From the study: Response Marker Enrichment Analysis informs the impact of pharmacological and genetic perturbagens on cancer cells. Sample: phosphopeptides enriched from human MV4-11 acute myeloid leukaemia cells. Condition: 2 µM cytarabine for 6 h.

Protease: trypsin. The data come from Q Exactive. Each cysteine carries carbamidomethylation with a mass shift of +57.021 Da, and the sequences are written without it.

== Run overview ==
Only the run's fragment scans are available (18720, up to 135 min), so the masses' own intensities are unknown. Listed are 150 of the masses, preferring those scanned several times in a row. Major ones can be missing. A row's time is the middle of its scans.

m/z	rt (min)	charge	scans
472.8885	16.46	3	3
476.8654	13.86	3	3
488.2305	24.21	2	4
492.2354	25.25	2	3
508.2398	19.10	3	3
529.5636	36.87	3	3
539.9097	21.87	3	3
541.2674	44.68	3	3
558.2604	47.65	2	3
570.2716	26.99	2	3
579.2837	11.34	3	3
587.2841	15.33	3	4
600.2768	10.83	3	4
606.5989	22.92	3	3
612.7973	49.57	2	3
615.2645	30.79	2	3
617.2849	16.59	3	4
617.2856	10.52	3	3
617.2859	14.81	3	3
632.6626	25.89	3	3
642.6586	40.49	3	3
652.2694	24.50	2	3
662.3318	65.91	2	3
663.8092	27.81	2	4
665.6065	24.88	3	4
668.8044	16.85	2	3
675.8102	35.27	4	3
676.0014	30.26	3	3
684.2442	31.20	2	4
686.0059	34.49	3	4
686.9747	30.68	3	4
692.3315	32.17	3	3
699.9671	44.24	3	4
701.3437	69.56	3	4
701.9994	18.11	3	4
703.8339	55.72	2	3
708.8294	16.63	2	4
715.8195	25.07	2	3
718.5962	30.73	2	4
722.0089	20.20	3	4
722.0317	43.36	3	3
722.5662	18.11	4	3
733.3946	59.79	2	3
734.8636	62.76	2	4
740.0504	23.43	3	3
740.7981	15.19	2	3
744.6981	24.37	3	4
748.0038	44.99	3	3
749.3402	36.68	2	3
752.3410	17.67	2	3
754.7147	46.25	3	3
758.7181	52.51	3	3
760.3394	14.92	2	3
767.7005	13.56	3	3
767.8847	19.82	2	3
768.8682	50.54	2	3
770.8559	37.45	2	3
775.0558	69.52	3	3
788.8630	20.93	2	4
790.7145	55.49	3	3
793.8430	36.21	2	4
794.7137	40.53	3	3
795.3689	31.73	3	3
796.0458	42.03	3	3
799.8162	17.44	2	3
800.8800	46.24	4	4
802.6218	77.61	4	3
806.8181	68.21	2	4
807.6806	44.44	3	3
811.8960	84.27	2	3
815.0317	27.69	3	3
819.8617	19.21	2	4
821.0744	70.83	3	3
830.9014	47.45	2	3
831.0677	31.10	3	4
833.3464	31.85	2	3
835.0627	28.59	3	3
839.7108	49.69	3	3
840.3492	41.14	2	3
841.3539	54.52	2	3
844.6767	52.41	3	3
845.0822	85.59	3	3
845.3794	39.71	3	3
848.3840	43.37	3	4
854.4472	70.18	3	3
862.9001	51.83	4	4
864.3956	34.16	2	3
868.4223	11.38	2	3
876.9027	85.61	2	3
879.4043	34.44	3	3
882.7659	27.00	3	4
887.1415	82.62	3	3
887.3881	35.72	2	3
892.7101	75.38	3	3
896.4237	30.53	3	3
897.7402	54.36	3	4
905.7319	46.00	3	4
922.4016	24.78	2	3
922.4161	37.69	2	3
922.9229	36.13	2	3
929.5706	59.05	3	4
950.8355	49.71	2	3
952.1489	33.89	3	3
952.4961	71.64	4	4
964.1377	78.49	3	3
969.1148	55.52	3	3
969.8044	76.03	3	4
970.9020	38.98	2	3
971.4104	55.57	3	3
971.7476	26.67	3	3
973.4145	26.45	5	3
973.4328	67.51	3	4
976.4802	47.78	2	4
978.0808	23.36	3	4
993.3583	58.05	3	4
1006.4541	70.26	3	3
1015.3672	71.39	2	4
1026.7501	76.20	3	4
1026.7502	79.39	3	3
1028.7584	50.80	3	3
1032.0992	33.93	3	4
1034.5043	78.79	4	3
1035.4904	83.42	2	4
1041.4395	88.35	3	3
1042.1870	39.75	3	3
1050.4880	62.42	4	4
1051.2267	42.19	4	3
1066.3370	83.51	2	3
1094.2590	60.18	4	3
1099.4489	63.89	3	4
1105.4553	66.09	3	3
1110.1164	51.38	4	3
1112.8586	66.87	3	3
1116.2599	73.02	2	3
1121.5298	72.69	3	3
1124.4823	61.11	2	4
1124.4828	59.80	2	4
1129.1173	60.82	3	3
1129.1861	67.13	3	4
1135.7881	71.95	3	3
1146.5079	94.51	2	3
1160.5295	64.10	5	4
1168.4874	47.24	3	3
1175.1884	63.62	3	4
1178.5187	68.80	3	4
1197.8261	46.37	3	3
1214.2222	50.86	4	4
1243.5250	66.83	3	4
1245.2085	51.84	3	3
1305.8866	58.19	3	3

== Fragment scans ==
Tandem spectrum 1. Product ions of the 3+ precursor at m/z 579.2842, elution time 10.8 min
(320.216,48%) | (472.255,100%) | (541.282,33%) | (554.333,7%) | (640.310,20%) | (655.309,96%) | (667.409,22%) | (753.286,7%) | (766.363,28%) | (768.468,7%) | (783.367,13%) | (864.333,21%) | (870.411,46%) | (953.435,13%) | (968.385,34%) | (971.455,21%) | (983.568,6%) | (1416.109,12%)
ID: KKEPAITSQNS(ph)PEAR
Certainty: very high
Source protein: Transcription elongation factor A protein 1 (TCEA1, P23193)
Peaks accounted for: y4 (472.255), y5-H3PO4 (541.282), b5 (554.333), y6-H3PO4 (655.309), b6 (667.409), y6 (753.286), b7 (768.468), y7-H3PO4 (783.367), y7-NH3 (864.333), y8-H3PO4 (870.411), y8 (968.385), y9-H3PO4 (971.455), b9 (983.568)

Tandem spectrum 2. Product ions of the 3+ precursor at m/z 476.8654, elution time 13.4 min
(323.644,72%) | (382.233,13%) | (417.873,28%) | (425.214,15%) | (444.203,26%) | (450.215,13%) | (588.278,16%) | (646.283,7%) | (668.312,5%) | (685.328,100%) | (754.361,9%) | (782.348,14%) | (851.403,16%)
ID: RRS(ph)PS(ph)PYYSR
Certainty: very high
Source protein: Transformer-2 protein homolog beta (TRA2B, P62995) (or a close relative)
Peaks accounted for: b5-H3PO4^2 (323.644), b3-H3PO4 (382.233), y3 (425.214), precursor-H3PO4^3 (444.203), y4 (588.278), b5-H3PO4 (646.283), y5-NH3 (668.312), y5 (685.328), y6-H3PO4 (754.361), y7-H3PO4 (851.403)

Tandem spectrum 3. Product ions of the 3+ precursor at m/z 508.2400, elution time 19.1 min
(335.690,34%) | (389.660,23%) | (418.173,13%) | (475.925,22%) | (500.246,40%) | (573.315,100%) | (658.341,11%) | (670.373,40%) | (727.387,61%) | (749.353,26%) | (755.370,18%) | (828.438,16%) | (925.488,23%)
ID: HRHS(ph)PTGPPGFPR
Certainty: high
Source protein: RNA-binding protein 10 (RBM10, P98175)
Peaks accounted for: y6^2 (335.690), b6-H2O^2 (389.660), b7-H2O^2 (418.173), b4-H3PO4 (500.246), y5 (573.315), y6 (670.373), y7 (727.387), b7-H3PO4 (755.370), y8 (828.438), y9 (925.488)

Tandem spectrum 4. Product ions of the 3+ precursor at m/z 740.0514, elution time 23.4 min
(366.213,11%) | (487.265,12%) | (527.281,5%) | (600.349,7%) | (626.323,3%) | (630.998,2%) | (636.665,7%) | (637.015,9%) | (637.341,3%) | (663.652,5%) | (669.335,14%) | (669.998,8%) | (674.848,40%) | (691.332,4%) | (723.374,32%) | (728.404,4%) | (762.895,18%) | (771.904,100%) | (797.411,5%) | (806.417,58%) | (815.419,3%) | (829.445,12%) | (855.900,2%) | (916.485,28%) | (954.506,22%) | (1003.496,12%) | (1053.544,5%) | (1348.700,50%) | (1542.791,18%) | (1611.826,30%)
ID: VIPAKS(ph)PPPPTHSTQLGAPSR
Certainty: very high
Source protein: Myocyte-specific enhancer factor 2D (MEF2D, Q14814)
Peaks accounted for: y5 (487.265), y10^2 (527.281), y6 (600.349), y12^2 (626.323), y19^3 (669.335), y13^2 (674.848), y14^2 (723.374), y7 (728.404), y15-H2O^2 (762.895), y15^2 (771.904), y16-H3PO4^2 (806.417), y8 (829.445), y9 (916.485), y19-H3PO4^2 (954.506), y19^2 (1003.496), y10 (1053.544), y13 (1348.700), y15 (1542.791), y16-H3PO4 (1611.826)

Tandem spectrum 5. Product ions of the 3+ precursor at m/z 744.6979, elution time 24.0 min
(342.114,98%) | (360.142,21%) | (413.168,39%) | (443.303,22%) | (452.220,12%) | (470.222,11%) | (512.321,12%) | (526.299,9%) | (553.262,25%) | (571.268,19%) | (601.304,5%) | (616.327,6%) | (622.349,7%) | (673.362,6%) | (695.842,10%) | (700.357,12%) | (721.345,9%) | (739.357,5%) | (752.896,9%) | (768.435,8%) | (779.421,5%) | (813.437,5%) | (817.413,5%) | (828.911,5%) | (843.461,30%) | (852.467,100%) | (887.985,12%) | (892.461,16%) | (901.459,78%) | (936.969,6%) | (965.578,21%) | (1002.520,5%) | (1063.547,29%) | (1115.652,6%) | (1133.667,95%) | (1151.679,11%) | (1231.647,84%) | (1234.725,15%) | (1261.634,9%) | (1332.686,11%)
ID: (ac)-SETAPAETATPAPVEKS(ph)PAKK
Certainty: high
Source protein: Histone H1.5 (H1-5, P16401)
Peaks accounted for: b3 (360.142), b4-H2O (413.168), y4 (443.303), int PAETA (470.222), y5-H3PO4 (512.321), y11^2 (616.327), y14^2 (752.896), y15-H3PO4^2 (768.435), y15^2 (817.413), y17-H3PO4^2 (852.467), y18-H3PO4^2 (887.985), y17-H2O^2 (892.461), y17^2 (901.459), y18^2 (936.969), y9-H3PO4 (965.578), y9 (1063.547), y11-H3PO4 (1133.667), y11 (1231.647), y12-H3PO4 (1234.725), y12 (1332.686)

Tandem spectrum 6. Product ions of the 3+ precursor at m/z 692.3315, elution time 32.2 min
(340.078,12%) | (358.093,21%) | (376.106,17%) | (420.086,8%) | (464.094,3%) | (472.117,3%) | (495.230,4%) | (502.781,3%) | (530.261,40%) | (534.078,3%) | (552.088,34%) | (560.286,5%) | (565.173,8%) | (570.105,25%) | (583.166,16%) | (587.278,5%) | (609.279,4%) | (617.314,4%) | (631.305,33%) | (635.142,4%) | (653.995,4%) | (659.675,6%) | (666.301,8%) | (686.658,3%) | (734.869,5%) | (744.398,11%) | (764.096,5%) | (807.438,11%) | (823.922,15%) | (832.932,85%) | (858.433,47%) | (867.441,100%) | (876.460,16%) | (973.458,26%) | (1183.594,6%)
ID: DKS(ph)PVREPIDNLTPEER
Certainty: very high
Source protein: RNA-binding protein 39 (RBM39, Q14498)
Peaks accounted for: b8^2 (495.230), b9-H3PO4^2 (502.781), y4 (530.261), b10-H3PO4^2 (560.286), b10^2 (609.279), b11-H3PO4^2 (617.314), y5 (631.305), precursor-H3PO4^3 (659.675), b11^2 (666.301), precursor-NH3^3 (686.658), y12^2 (734.869), y6 (744.398), y14-H2O^2 (823.922), y14^2 (832.932), y7 (858.433), y15-H3PO4^2 (867.441), y8 (973.458), y10 (1183.594)

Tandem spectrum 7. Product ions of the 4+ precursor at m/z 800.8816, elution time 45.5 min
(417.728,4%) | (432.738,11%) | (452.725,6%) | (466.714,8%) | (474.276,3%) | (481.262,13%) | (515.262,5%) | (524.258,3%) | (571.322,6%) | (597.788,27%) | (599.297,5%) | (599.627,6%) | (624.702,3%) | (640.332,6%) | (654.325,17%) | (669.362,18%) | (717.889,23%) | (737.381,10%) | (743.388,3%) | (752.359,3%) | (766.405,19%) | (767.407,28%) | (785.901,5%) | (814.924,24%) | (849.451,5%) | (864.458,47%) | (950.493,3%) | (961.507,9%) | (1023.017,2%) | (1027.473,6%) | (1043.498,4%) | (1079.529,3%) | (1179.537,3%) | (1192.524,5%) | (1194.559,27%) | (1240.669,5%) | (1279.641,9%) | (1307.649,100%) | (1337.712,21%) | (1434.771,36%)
ID: VKEVHDELEDLPS(ph)PPPPLS(ph)PPPTTSPHK
Certainty: high
Source protein: Gephyrin (GPHN, Q9NQX3)
Peaks accounted for: y8^2 (432.738), y9^2 (481.262), b10^2 (597.788), b11^2 (654.325), y13-H3PO4^2 (669.362), y14-H3PO4^2 (717.889), y15-H3PO4^2 (766.405), y7 (767.407), b14-H3PO4^2 (785.901), y8 (864.458), b8 (950.493), y9 (961.507), b9 (1079.529), b10 (1194.559), y12-H3PO4 (1240.669), b11 (1307.649), y13-H3PO4 (1337.712), y14-H3PO4 (1434.771)

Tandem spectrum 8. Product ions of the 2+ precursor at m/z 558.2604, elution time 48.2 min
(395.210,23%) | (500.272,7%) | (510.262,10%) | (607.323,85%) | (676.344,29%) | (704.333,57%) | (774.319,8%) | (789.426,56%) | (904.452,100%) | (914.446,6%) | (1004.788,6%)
ID: IDIS(ph)PSTFR
Certainty: very high
Source protein: Thyroid hormone receptor-associated protein 3 (THRAP3, Q9Y2W1)
Peaks accounted for: y7-H3PO4^2 (395.210), y4 (510.262), y5 (607.323), y6-H3PO4 (676.344), y6 (774.319), y7-H3PO4 (789.426), y8-H3PO4 (904.452)

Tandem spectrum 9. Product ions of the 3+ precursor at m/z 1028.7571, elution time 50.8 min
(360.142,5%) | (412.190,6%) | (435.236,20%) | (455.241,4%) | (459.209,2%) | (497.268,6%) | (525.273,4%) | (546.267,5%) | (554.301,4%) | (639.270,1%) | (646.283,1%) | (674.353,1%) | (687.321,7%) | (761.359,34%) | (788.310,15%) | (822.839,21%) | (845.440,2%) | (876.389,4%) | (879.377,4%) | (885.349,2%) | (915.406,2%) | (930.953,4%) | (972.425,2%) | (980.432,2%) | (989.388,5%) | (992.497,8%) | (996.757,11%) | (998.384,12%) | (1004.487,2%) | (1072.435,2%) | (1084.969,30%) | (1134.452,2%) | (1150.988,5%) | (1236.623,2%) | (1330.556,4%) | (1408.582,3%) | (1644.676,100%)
ID: FGIHVYQFPECDS(ph)DEDEDFKQQDR
Certainty: high
Source protein: Septin-5 (SEPTIN5, Q99719)
Peaks accounted for: b4 (455.241), y4 (546.267), b5 (554.301), y10-H2O^2 (646.283), y5 (674.353), b7 (845.440), b8 (992.497)

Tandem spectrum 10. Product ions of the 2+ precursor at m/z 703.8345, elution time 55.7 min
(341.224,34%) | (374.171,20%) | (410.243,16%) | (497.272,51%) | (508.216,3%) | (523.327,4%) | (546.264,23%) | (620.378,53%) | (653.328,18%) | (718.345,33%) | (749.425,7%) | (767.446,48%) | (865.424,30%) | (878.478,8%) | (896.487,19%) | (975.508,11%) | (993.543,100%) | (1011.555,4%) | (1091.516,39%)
ID: ESVPEFPLS(ph)PPK
Certainty: very high
Source protein: Stathmin (STMN1, P16949)
Peaks accounted for: y3 (341.224), int PEF (374.171), y4-H3PO4 (410.243), y9-H3PO4^2 (497.272), y4 (508.216), y5-H3PO4 (523.327), y9^2 (546.264), y6-H3PO4 (620.378), y6 (718.345), y7-H3PO4 (767.446), y7 (865.424), y8-H3PO4 (896.487), y9-H3PO4 (993.543), y9 (1091.516)

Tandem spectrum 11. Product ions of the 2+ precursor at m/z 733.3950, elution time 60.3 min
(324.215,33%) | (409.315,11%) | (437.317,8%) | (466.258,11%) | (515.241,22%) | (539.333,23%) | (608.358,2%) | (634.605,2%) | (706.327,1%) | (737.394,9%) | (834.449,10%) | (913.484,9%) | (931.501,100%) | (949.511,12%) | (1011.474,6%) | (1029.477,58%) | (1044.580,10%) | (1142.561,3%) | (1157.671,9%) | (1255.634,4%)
ID: LPLLPPES(ph)PGPLR
Certainty: very high
Source protein: Protein scribble homolog (SCRIB, Q14160)
Peaks accounted for: a4 (409.315), b4 (437.317), y9-H3PO4^2 (466.258), y9^2 (515.241), y5 (539.333), y6-H3PO4 (608.358), y6 (706.327), y7-H3PO4 (737.394), y8-H3PO4 (834.449), y9-H3PO4 (931.501), y9-H2O (1011.474), y9 (1029.477), y10-H3PO4 (1044.580), y10 (1142.561), y11-H3PO4 (1157.671), y11 (1255.634)

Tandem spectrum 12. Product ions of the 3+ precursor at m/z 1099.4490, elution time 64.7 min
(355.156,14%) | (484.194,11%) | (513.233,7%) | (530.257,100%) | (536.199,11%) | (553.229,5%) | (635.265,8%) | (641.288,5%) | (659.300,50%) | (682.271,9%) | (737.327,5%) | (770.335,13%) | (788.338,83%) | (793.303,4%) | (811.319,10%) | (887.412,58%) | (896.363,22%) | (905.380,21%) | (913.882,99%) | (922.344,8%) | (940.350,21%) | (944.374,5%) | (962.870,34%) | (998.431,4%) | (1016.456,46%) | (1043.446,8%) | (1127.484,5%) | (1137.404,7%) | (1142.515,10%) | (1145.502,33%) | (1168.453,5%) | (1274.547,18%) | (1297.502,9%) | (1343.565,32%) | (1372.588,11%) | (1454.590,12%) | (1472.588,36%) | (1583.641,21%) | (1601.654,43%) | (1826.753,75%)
ID: YQDEVFGGFVTEPQEES(ph)EEEVEEPEER
Certainty: very high
Source protein: Ras GTPase-activating protein-binding protein 1 (G3BP1, Q13283)
Peaks accounted for: y4-NH3 (513.233), y4 (530.257), b4 (536.199), b5 (635.265), y5-H2O (641.288), y5 (659.300), y6-H2O (770.335), y6 (788.338), y7 (887.412), y15-H3PO4^2 (913.882), y15^2 (962.870), y8-H2O (998.431), y8 (1016.456), b9 (1043.446), y9-H2O (1127.484), b10 (1142.515), y9 (1145.502), y10 (1274.547), y11-H3PO4 (1343.565), b12 (1372.588), y12-H3PO4 (1472.588), y13-H3PO4 (1601.654), y15-H3PO4 (1826.753)

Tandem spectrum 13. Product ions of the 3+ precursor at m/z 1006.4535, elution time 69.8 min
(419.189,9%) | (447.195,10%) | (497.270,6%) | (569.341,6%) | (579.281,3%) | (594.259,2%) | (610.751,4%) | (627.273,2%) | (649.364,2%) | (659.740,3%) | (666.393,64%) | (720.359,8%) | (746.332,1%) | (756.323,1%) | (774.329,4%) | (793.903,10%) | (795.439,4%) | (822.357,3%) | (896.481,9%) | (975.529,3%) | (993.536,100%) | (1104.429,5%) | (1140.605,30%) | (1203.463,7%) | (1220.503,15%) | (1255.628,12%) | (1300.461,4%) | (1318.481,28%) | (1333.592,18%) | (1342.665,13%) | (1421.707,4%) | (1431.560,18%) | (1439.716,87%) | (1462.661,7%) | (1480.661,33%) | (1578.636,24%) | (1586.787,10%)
ID: KTSFDQDS(ph)DVDIFPSDFPTEPPSLPR
Certainty: high
Source protein: DNA topoisomerase 2-beta (TOP2B, Q02880)
Peaks accounted for: y9^2 (497.270), y5 (569.341), b5 (579.281), b11-H3PO4^2 (610.751), y6-NH3 (649.364), b11^2 (659.740), y6 (666.393), y13^2 (720.359), y14^2 (793.903), y7 (795.439), b7 (822.357), y8 (896.481), y9-H2O (975.529), y9 (993.536), y10 (1140.605), b10 (1203.463), b11-H3PO4 (1220.503), y11 (1255.628), b11-H2O (1300.461), b11 (1318.481), b12-H3PO4 (1333.592), y12 (1342.665), y13-H2O (1421.707), b12 (1431.560), y13 (1439.716), b13-H3PO4 (1480.661), b13 (1578.636), y14 (1586.787)

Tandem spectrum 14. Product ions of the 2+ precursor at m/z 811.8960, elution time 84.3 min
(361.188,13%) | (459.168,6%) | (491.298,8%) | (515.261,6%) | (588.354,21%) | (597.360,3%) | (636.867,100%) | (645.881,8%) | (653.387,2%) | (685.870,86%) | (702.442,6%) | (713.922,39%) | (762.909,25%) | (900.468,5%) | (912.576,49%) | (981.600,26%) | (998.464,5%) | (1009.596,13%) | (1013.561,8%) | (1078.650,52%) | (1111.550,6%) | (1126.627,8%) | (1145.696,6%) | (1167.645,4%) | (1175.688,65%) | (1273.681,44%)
ID: AT(ph)PPPS(ph)PLLSELLK
Certainty: high
Source protein: Isoform 2 of Bromodomain-containing protein 8 (BRD8, Q9H0E9-2) (or a close relative)
Peaks accounted for: int PPPS(ph) (459.168), y9-H3PO4^2 (491.298), y11-H3PO4^2 (588.354), int PLLSEL (653.387), y12^2 (685.870), y6 (702.442), precursor-H3PO4^2 (762.909), y8 (912.576), y9-H3PO4 (981.600), y10-H3PO4 (1078.650), y11-H3PO4 (1175.688), y11 (1273.681)

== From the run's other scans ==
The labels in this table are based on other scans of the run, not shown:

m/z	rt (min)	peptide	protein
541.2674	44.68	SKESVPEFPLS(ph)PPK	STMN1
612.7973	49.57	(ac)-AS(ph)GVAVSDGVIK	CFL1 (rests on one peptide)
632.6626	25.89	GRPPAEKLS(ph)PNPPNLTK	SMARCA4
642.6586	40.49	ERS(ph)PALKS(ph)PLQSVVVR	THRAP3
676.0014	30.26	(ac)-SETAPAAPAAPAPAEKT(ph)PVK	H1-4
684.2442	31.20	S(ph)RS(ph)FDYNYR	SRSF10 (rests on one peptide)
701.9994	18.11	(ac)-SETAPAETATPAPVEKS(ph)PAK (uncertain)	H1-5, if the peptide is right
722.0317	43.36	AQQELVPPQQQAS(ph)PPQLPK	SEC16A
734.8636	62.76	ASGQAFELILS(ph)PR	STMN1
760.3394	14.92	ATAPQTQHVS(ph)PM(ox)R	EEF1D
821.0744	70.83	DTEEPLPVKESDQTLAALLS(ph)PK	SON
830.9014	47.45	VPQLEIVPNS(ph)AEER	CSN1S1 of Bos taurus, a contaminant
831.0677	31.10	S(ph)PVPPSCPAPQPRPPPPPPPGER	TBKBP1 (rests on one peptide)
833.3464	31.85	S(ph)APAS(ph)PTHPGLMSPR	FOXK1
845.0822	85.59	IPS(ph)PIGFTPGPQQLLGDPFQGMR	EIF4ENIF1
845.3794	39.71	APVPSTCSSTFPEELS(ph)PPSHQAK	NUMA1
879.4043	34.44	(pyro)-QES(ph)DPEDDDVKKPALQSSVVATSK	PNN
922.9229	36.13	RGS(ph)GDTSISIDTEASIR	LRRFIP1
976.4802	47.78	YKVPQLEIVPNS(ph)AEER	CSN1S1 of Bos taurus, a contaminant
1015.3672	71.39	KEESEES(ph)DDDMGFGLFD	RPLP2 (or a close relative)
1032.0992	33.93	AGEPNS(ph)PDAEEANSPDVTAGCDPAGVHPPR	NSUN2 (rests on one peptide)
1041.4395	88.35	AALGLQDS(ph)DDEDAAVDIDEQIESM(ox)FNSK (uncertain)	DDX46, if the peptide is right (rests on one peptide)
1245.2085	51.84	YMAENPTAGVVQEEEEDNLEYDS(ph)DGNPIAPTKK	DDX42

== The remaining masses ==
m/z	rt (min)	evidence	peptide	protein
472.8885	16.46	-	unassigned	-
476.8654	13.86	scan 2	RRS(ph)PS(ph)PYYSR	TRA2B (or a close relative)
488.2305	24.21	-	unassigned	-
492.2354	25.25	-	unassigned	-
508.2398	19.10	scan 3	HRHS(ph)PTGPPGFPR	RBM10
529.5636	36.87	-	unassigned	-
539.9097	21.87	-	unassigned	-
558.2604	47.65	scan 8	IDIS(ph)PSTFR	THRAP3
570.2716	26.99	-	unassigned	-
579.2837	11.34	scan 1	KKEPAITSQNS(ph)PEAR	TCEA1
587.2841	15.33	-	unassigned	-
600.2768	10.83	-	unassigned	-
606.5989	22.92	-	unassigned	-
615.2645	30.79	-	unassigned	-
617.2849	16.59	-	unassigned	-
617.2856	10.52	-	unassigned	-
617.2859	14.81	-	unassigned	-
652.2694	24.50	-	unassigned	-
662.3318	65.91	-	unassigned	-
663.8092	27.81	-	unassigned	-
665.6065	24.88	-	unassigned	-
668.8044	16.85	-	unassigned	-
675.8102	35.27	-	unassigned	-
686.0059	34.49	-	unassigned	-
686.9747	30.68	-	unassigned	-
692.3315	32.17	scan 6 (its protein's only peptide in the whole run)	DKS(ph)PVREPIDNLTPEER	RBM39 (rests on one peptide)
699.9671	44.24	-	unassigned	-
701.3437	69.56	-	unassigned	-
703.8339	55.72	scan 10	ESVPEFPLS(ph)PPK	STMN1
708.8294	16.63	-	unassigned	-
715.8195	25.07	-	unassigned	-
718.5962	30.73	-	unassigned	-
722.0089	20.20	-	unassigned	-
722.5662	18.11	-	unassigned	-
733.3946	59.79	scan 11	LPLLPPES(ph)PGPLR	SCRIB
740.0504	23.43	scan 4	VIPAKS(ph)PPPPTHSTQLGAPSR	MEF2D
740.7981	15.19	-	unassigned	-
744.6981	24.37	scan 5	(ac)-SETAPAETATPAPVEKS(ph)PAKK	H1-5
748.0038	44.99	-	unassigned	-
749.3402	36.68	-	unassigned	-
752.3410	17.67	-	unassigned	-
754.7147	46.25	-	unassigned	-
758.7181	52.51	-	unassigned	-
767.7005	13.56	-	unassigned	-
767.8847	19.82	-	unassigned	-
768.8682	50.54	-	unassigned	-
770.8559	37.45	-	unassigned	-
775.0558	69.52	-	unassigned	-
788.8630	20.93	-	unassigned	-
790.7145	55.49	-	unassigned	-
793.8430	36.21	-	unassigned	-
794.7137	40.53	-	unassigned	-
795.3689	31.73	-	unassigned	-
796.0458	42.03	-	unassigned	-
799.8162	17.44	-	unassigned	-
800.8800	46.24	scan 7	VKEVHDELEDLPS(ph)PPPPLS(ph)PPPTTSPHK	GPHN
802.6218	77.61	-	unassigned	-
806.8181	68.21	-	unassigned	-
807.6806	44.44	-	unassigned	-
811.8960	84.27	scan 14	AT(ph)PPPS(ph)PLLSELLK	BRD8 (or a close relative)
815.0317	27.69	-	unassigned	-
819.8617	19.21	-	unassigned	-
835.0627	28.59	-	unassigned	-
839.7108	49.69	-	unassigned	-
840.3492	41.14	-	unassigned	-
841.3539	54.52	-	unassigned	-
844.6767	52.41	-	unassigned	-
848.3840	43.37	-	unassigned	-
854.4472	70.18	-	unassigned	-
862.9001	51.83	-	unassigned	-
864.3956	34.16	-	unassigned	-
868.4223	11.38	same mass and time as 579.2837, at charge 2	KKEPAITSQNS(ph)PEAR	TCEA1
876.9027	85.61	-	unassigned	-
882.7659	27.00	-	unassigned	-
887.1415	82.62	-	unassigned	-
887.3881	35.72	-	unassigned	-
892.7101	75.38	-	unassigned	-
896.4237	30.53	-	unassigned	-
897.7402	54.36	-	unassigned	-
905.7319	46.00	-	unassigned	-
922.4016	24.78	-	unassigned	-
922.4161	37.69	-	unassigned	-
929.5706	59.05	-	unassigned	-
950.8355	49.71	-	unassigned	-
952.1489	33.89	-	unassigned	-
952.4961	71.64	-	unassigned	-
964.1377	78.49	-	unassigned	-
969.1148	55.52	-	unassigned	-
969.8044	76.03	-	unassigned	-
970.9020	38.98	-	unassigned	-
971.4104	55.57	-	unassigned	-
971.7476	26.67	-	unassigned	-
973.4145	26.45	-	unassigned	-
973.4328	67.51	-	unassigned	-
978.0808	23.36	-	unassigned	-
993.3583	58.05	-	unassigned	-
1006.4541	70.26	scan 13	KTSFDQDS(ph)DVDIFPSDFPTEPPSLPR	TOP2B
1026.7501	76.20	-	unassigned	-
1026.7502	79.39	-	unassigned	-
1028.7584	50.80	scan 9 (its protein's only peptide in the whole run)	FGIHVYQFPECDS(ph)DEDEDFKQQDR	SEPTIN5 (rests on one peptide)
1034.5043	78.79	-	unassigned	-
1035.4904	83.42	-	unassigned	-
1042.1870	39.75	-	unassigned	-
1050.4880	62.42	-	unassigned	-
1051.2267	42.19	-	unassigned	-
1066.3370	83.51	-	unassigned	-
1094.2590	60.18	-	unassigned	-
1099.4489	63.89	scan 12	YQDEVFGGFVTEPQEES(ph)EEEVEEPEER	G3BP1
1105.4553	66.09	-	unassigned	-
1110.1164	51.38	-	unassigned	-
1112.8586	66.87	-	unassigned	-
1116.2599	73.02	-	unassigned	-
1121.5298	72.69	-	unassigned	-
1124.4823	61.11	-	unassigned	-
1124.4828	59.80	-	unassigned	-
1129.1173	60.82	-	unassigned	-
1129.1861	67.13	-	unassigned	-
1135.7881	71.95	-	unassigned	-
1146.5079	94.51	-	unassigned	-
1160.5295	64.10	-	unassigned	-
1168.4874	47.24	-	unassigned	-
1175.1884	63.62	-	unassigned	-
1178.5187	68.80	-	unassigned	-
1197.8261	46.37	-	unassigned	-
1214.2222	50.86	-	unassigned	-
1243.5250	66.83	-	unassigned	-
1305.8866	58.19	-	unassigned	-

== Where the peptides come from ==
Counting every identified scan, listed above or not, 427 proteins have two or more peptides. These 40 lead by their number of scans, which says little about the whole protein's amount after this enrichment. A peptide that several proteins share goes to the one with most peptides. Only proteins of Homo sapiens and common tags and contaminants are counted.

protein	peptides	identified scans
Serine/arginine repetitive matrix protein 2 (SRRM2, Q9UQ35)	37	100
Nucleophosmin (NPM1, P06748)	13	65
Eukaryotic translation initiation factor 4E-binding protein 1 (EIF4EBP1, Q13541)	6	65
Transcription intermediary factor 1-beta (TRIM28, Q13263)	9	60
Lymphocyte-specific protein 1 (LSP1, P33241)	5	49
Bcl-2-associated transcription factor 1 (BCLAF1, Q9NYF8)	10	31
Protein scribble homolog (SCRIB, Q14160)	9	27
Protein LSM14 homolog A (LSM14A, Q8ND56)	6	27
Stathmin (STMN1, P16949)	5	27
Prostaglandin E synthase 3 (PTGES3, Q15185)	4	27
Heterogeneous nuclear ribonucleoprotein U (HNRNPU, Q00839)	9	26
Interferon regulatory factor 2-binding protein 2 (IRF2BP2, Q7Z5L9)	8	23
Histone deacetylase 1 (HDAC1, Q13547)	2	23
Serine/arginine repetitive matrix protein 1 (SRRM1, Q8IYB3)	10	22
Histone H1.5 (H1-5, P16401)	3	22
CapZ-interacting protein (RCSD1, Q6JBY9)	8	21
La-related protein 1 (LARP1, Q6PKG0)	7	21
Eukaryotic translation initiation factor 2 subunit 2 (EIF2S2, P20042)	2	20
Bridging integrator 2 (BIN2, Q9UBW5)	9	19
Forkhead box protein K1 (FOXK1, P85037)	5	19
Alpha-S1-casein (CSN1S1, P02662, Bos taurus), a common contaminant	4	19
Extended synaptotagmin-2 (ESYT2, A0FGR8)	4	18
Retinoblastoma-associated protein (RB1, P06400)	7	17
Rho GTPase-activating protein 45 (ARHGAP45, Q92619)	6	17
Rho guanine nucleotide exchange factor 2 (ARHGEF2, Q92974)	4	17
Poly(rC)-binding protein 1 (PCBP1, Q15365)	3	17
KH domain-containing, RNA-binding, signal transduction-associated protein 1 (KHDRBS1, Q07666)	2	17
Nuclear ubiquitous casein and cyclin-dependent kinase substrate 1 (NUCKS1, Q9H1E3)	6	16
Ribosomal protein S6 kinase alpha-1 (RPS6KA1, Q15418)	3	15
DNA replication licensing factor MCM2 (MCM2, P49736)	6	14
Large ribosomal subunit protein P2 (RPLP2, P05387)	5	14
Serine protease 1 (PRSS1, P00760, Bos taurus), a common contaminant	4	14
ATP-binding cassette sub-family F member 1 (ABCF1, Q8NE71)	5	13
DNA topoisomerase 2-beta (TOP2B, Q02880)	5	13
Deoxynucleoside triphosphate triphosphohydrolase SAMHD1 (SAMHD1, Q9Y3Z3)	5	13
Microtubule-associated protein 1S (MAP1S, Q66K74)	4	13
Mitochondrial import receptor subunit TOM70 (TOMM70, O94826)	3	13
Actin, cytoplasmic 1 (ACTB, P60709)	7	12
RalBP1-associated Eps domain-containing protein 1 (REPS1, Q96D71)	6	12
Coiled-coil domain-containing protein 86 (CCDC86, Q9H6F5)	6	12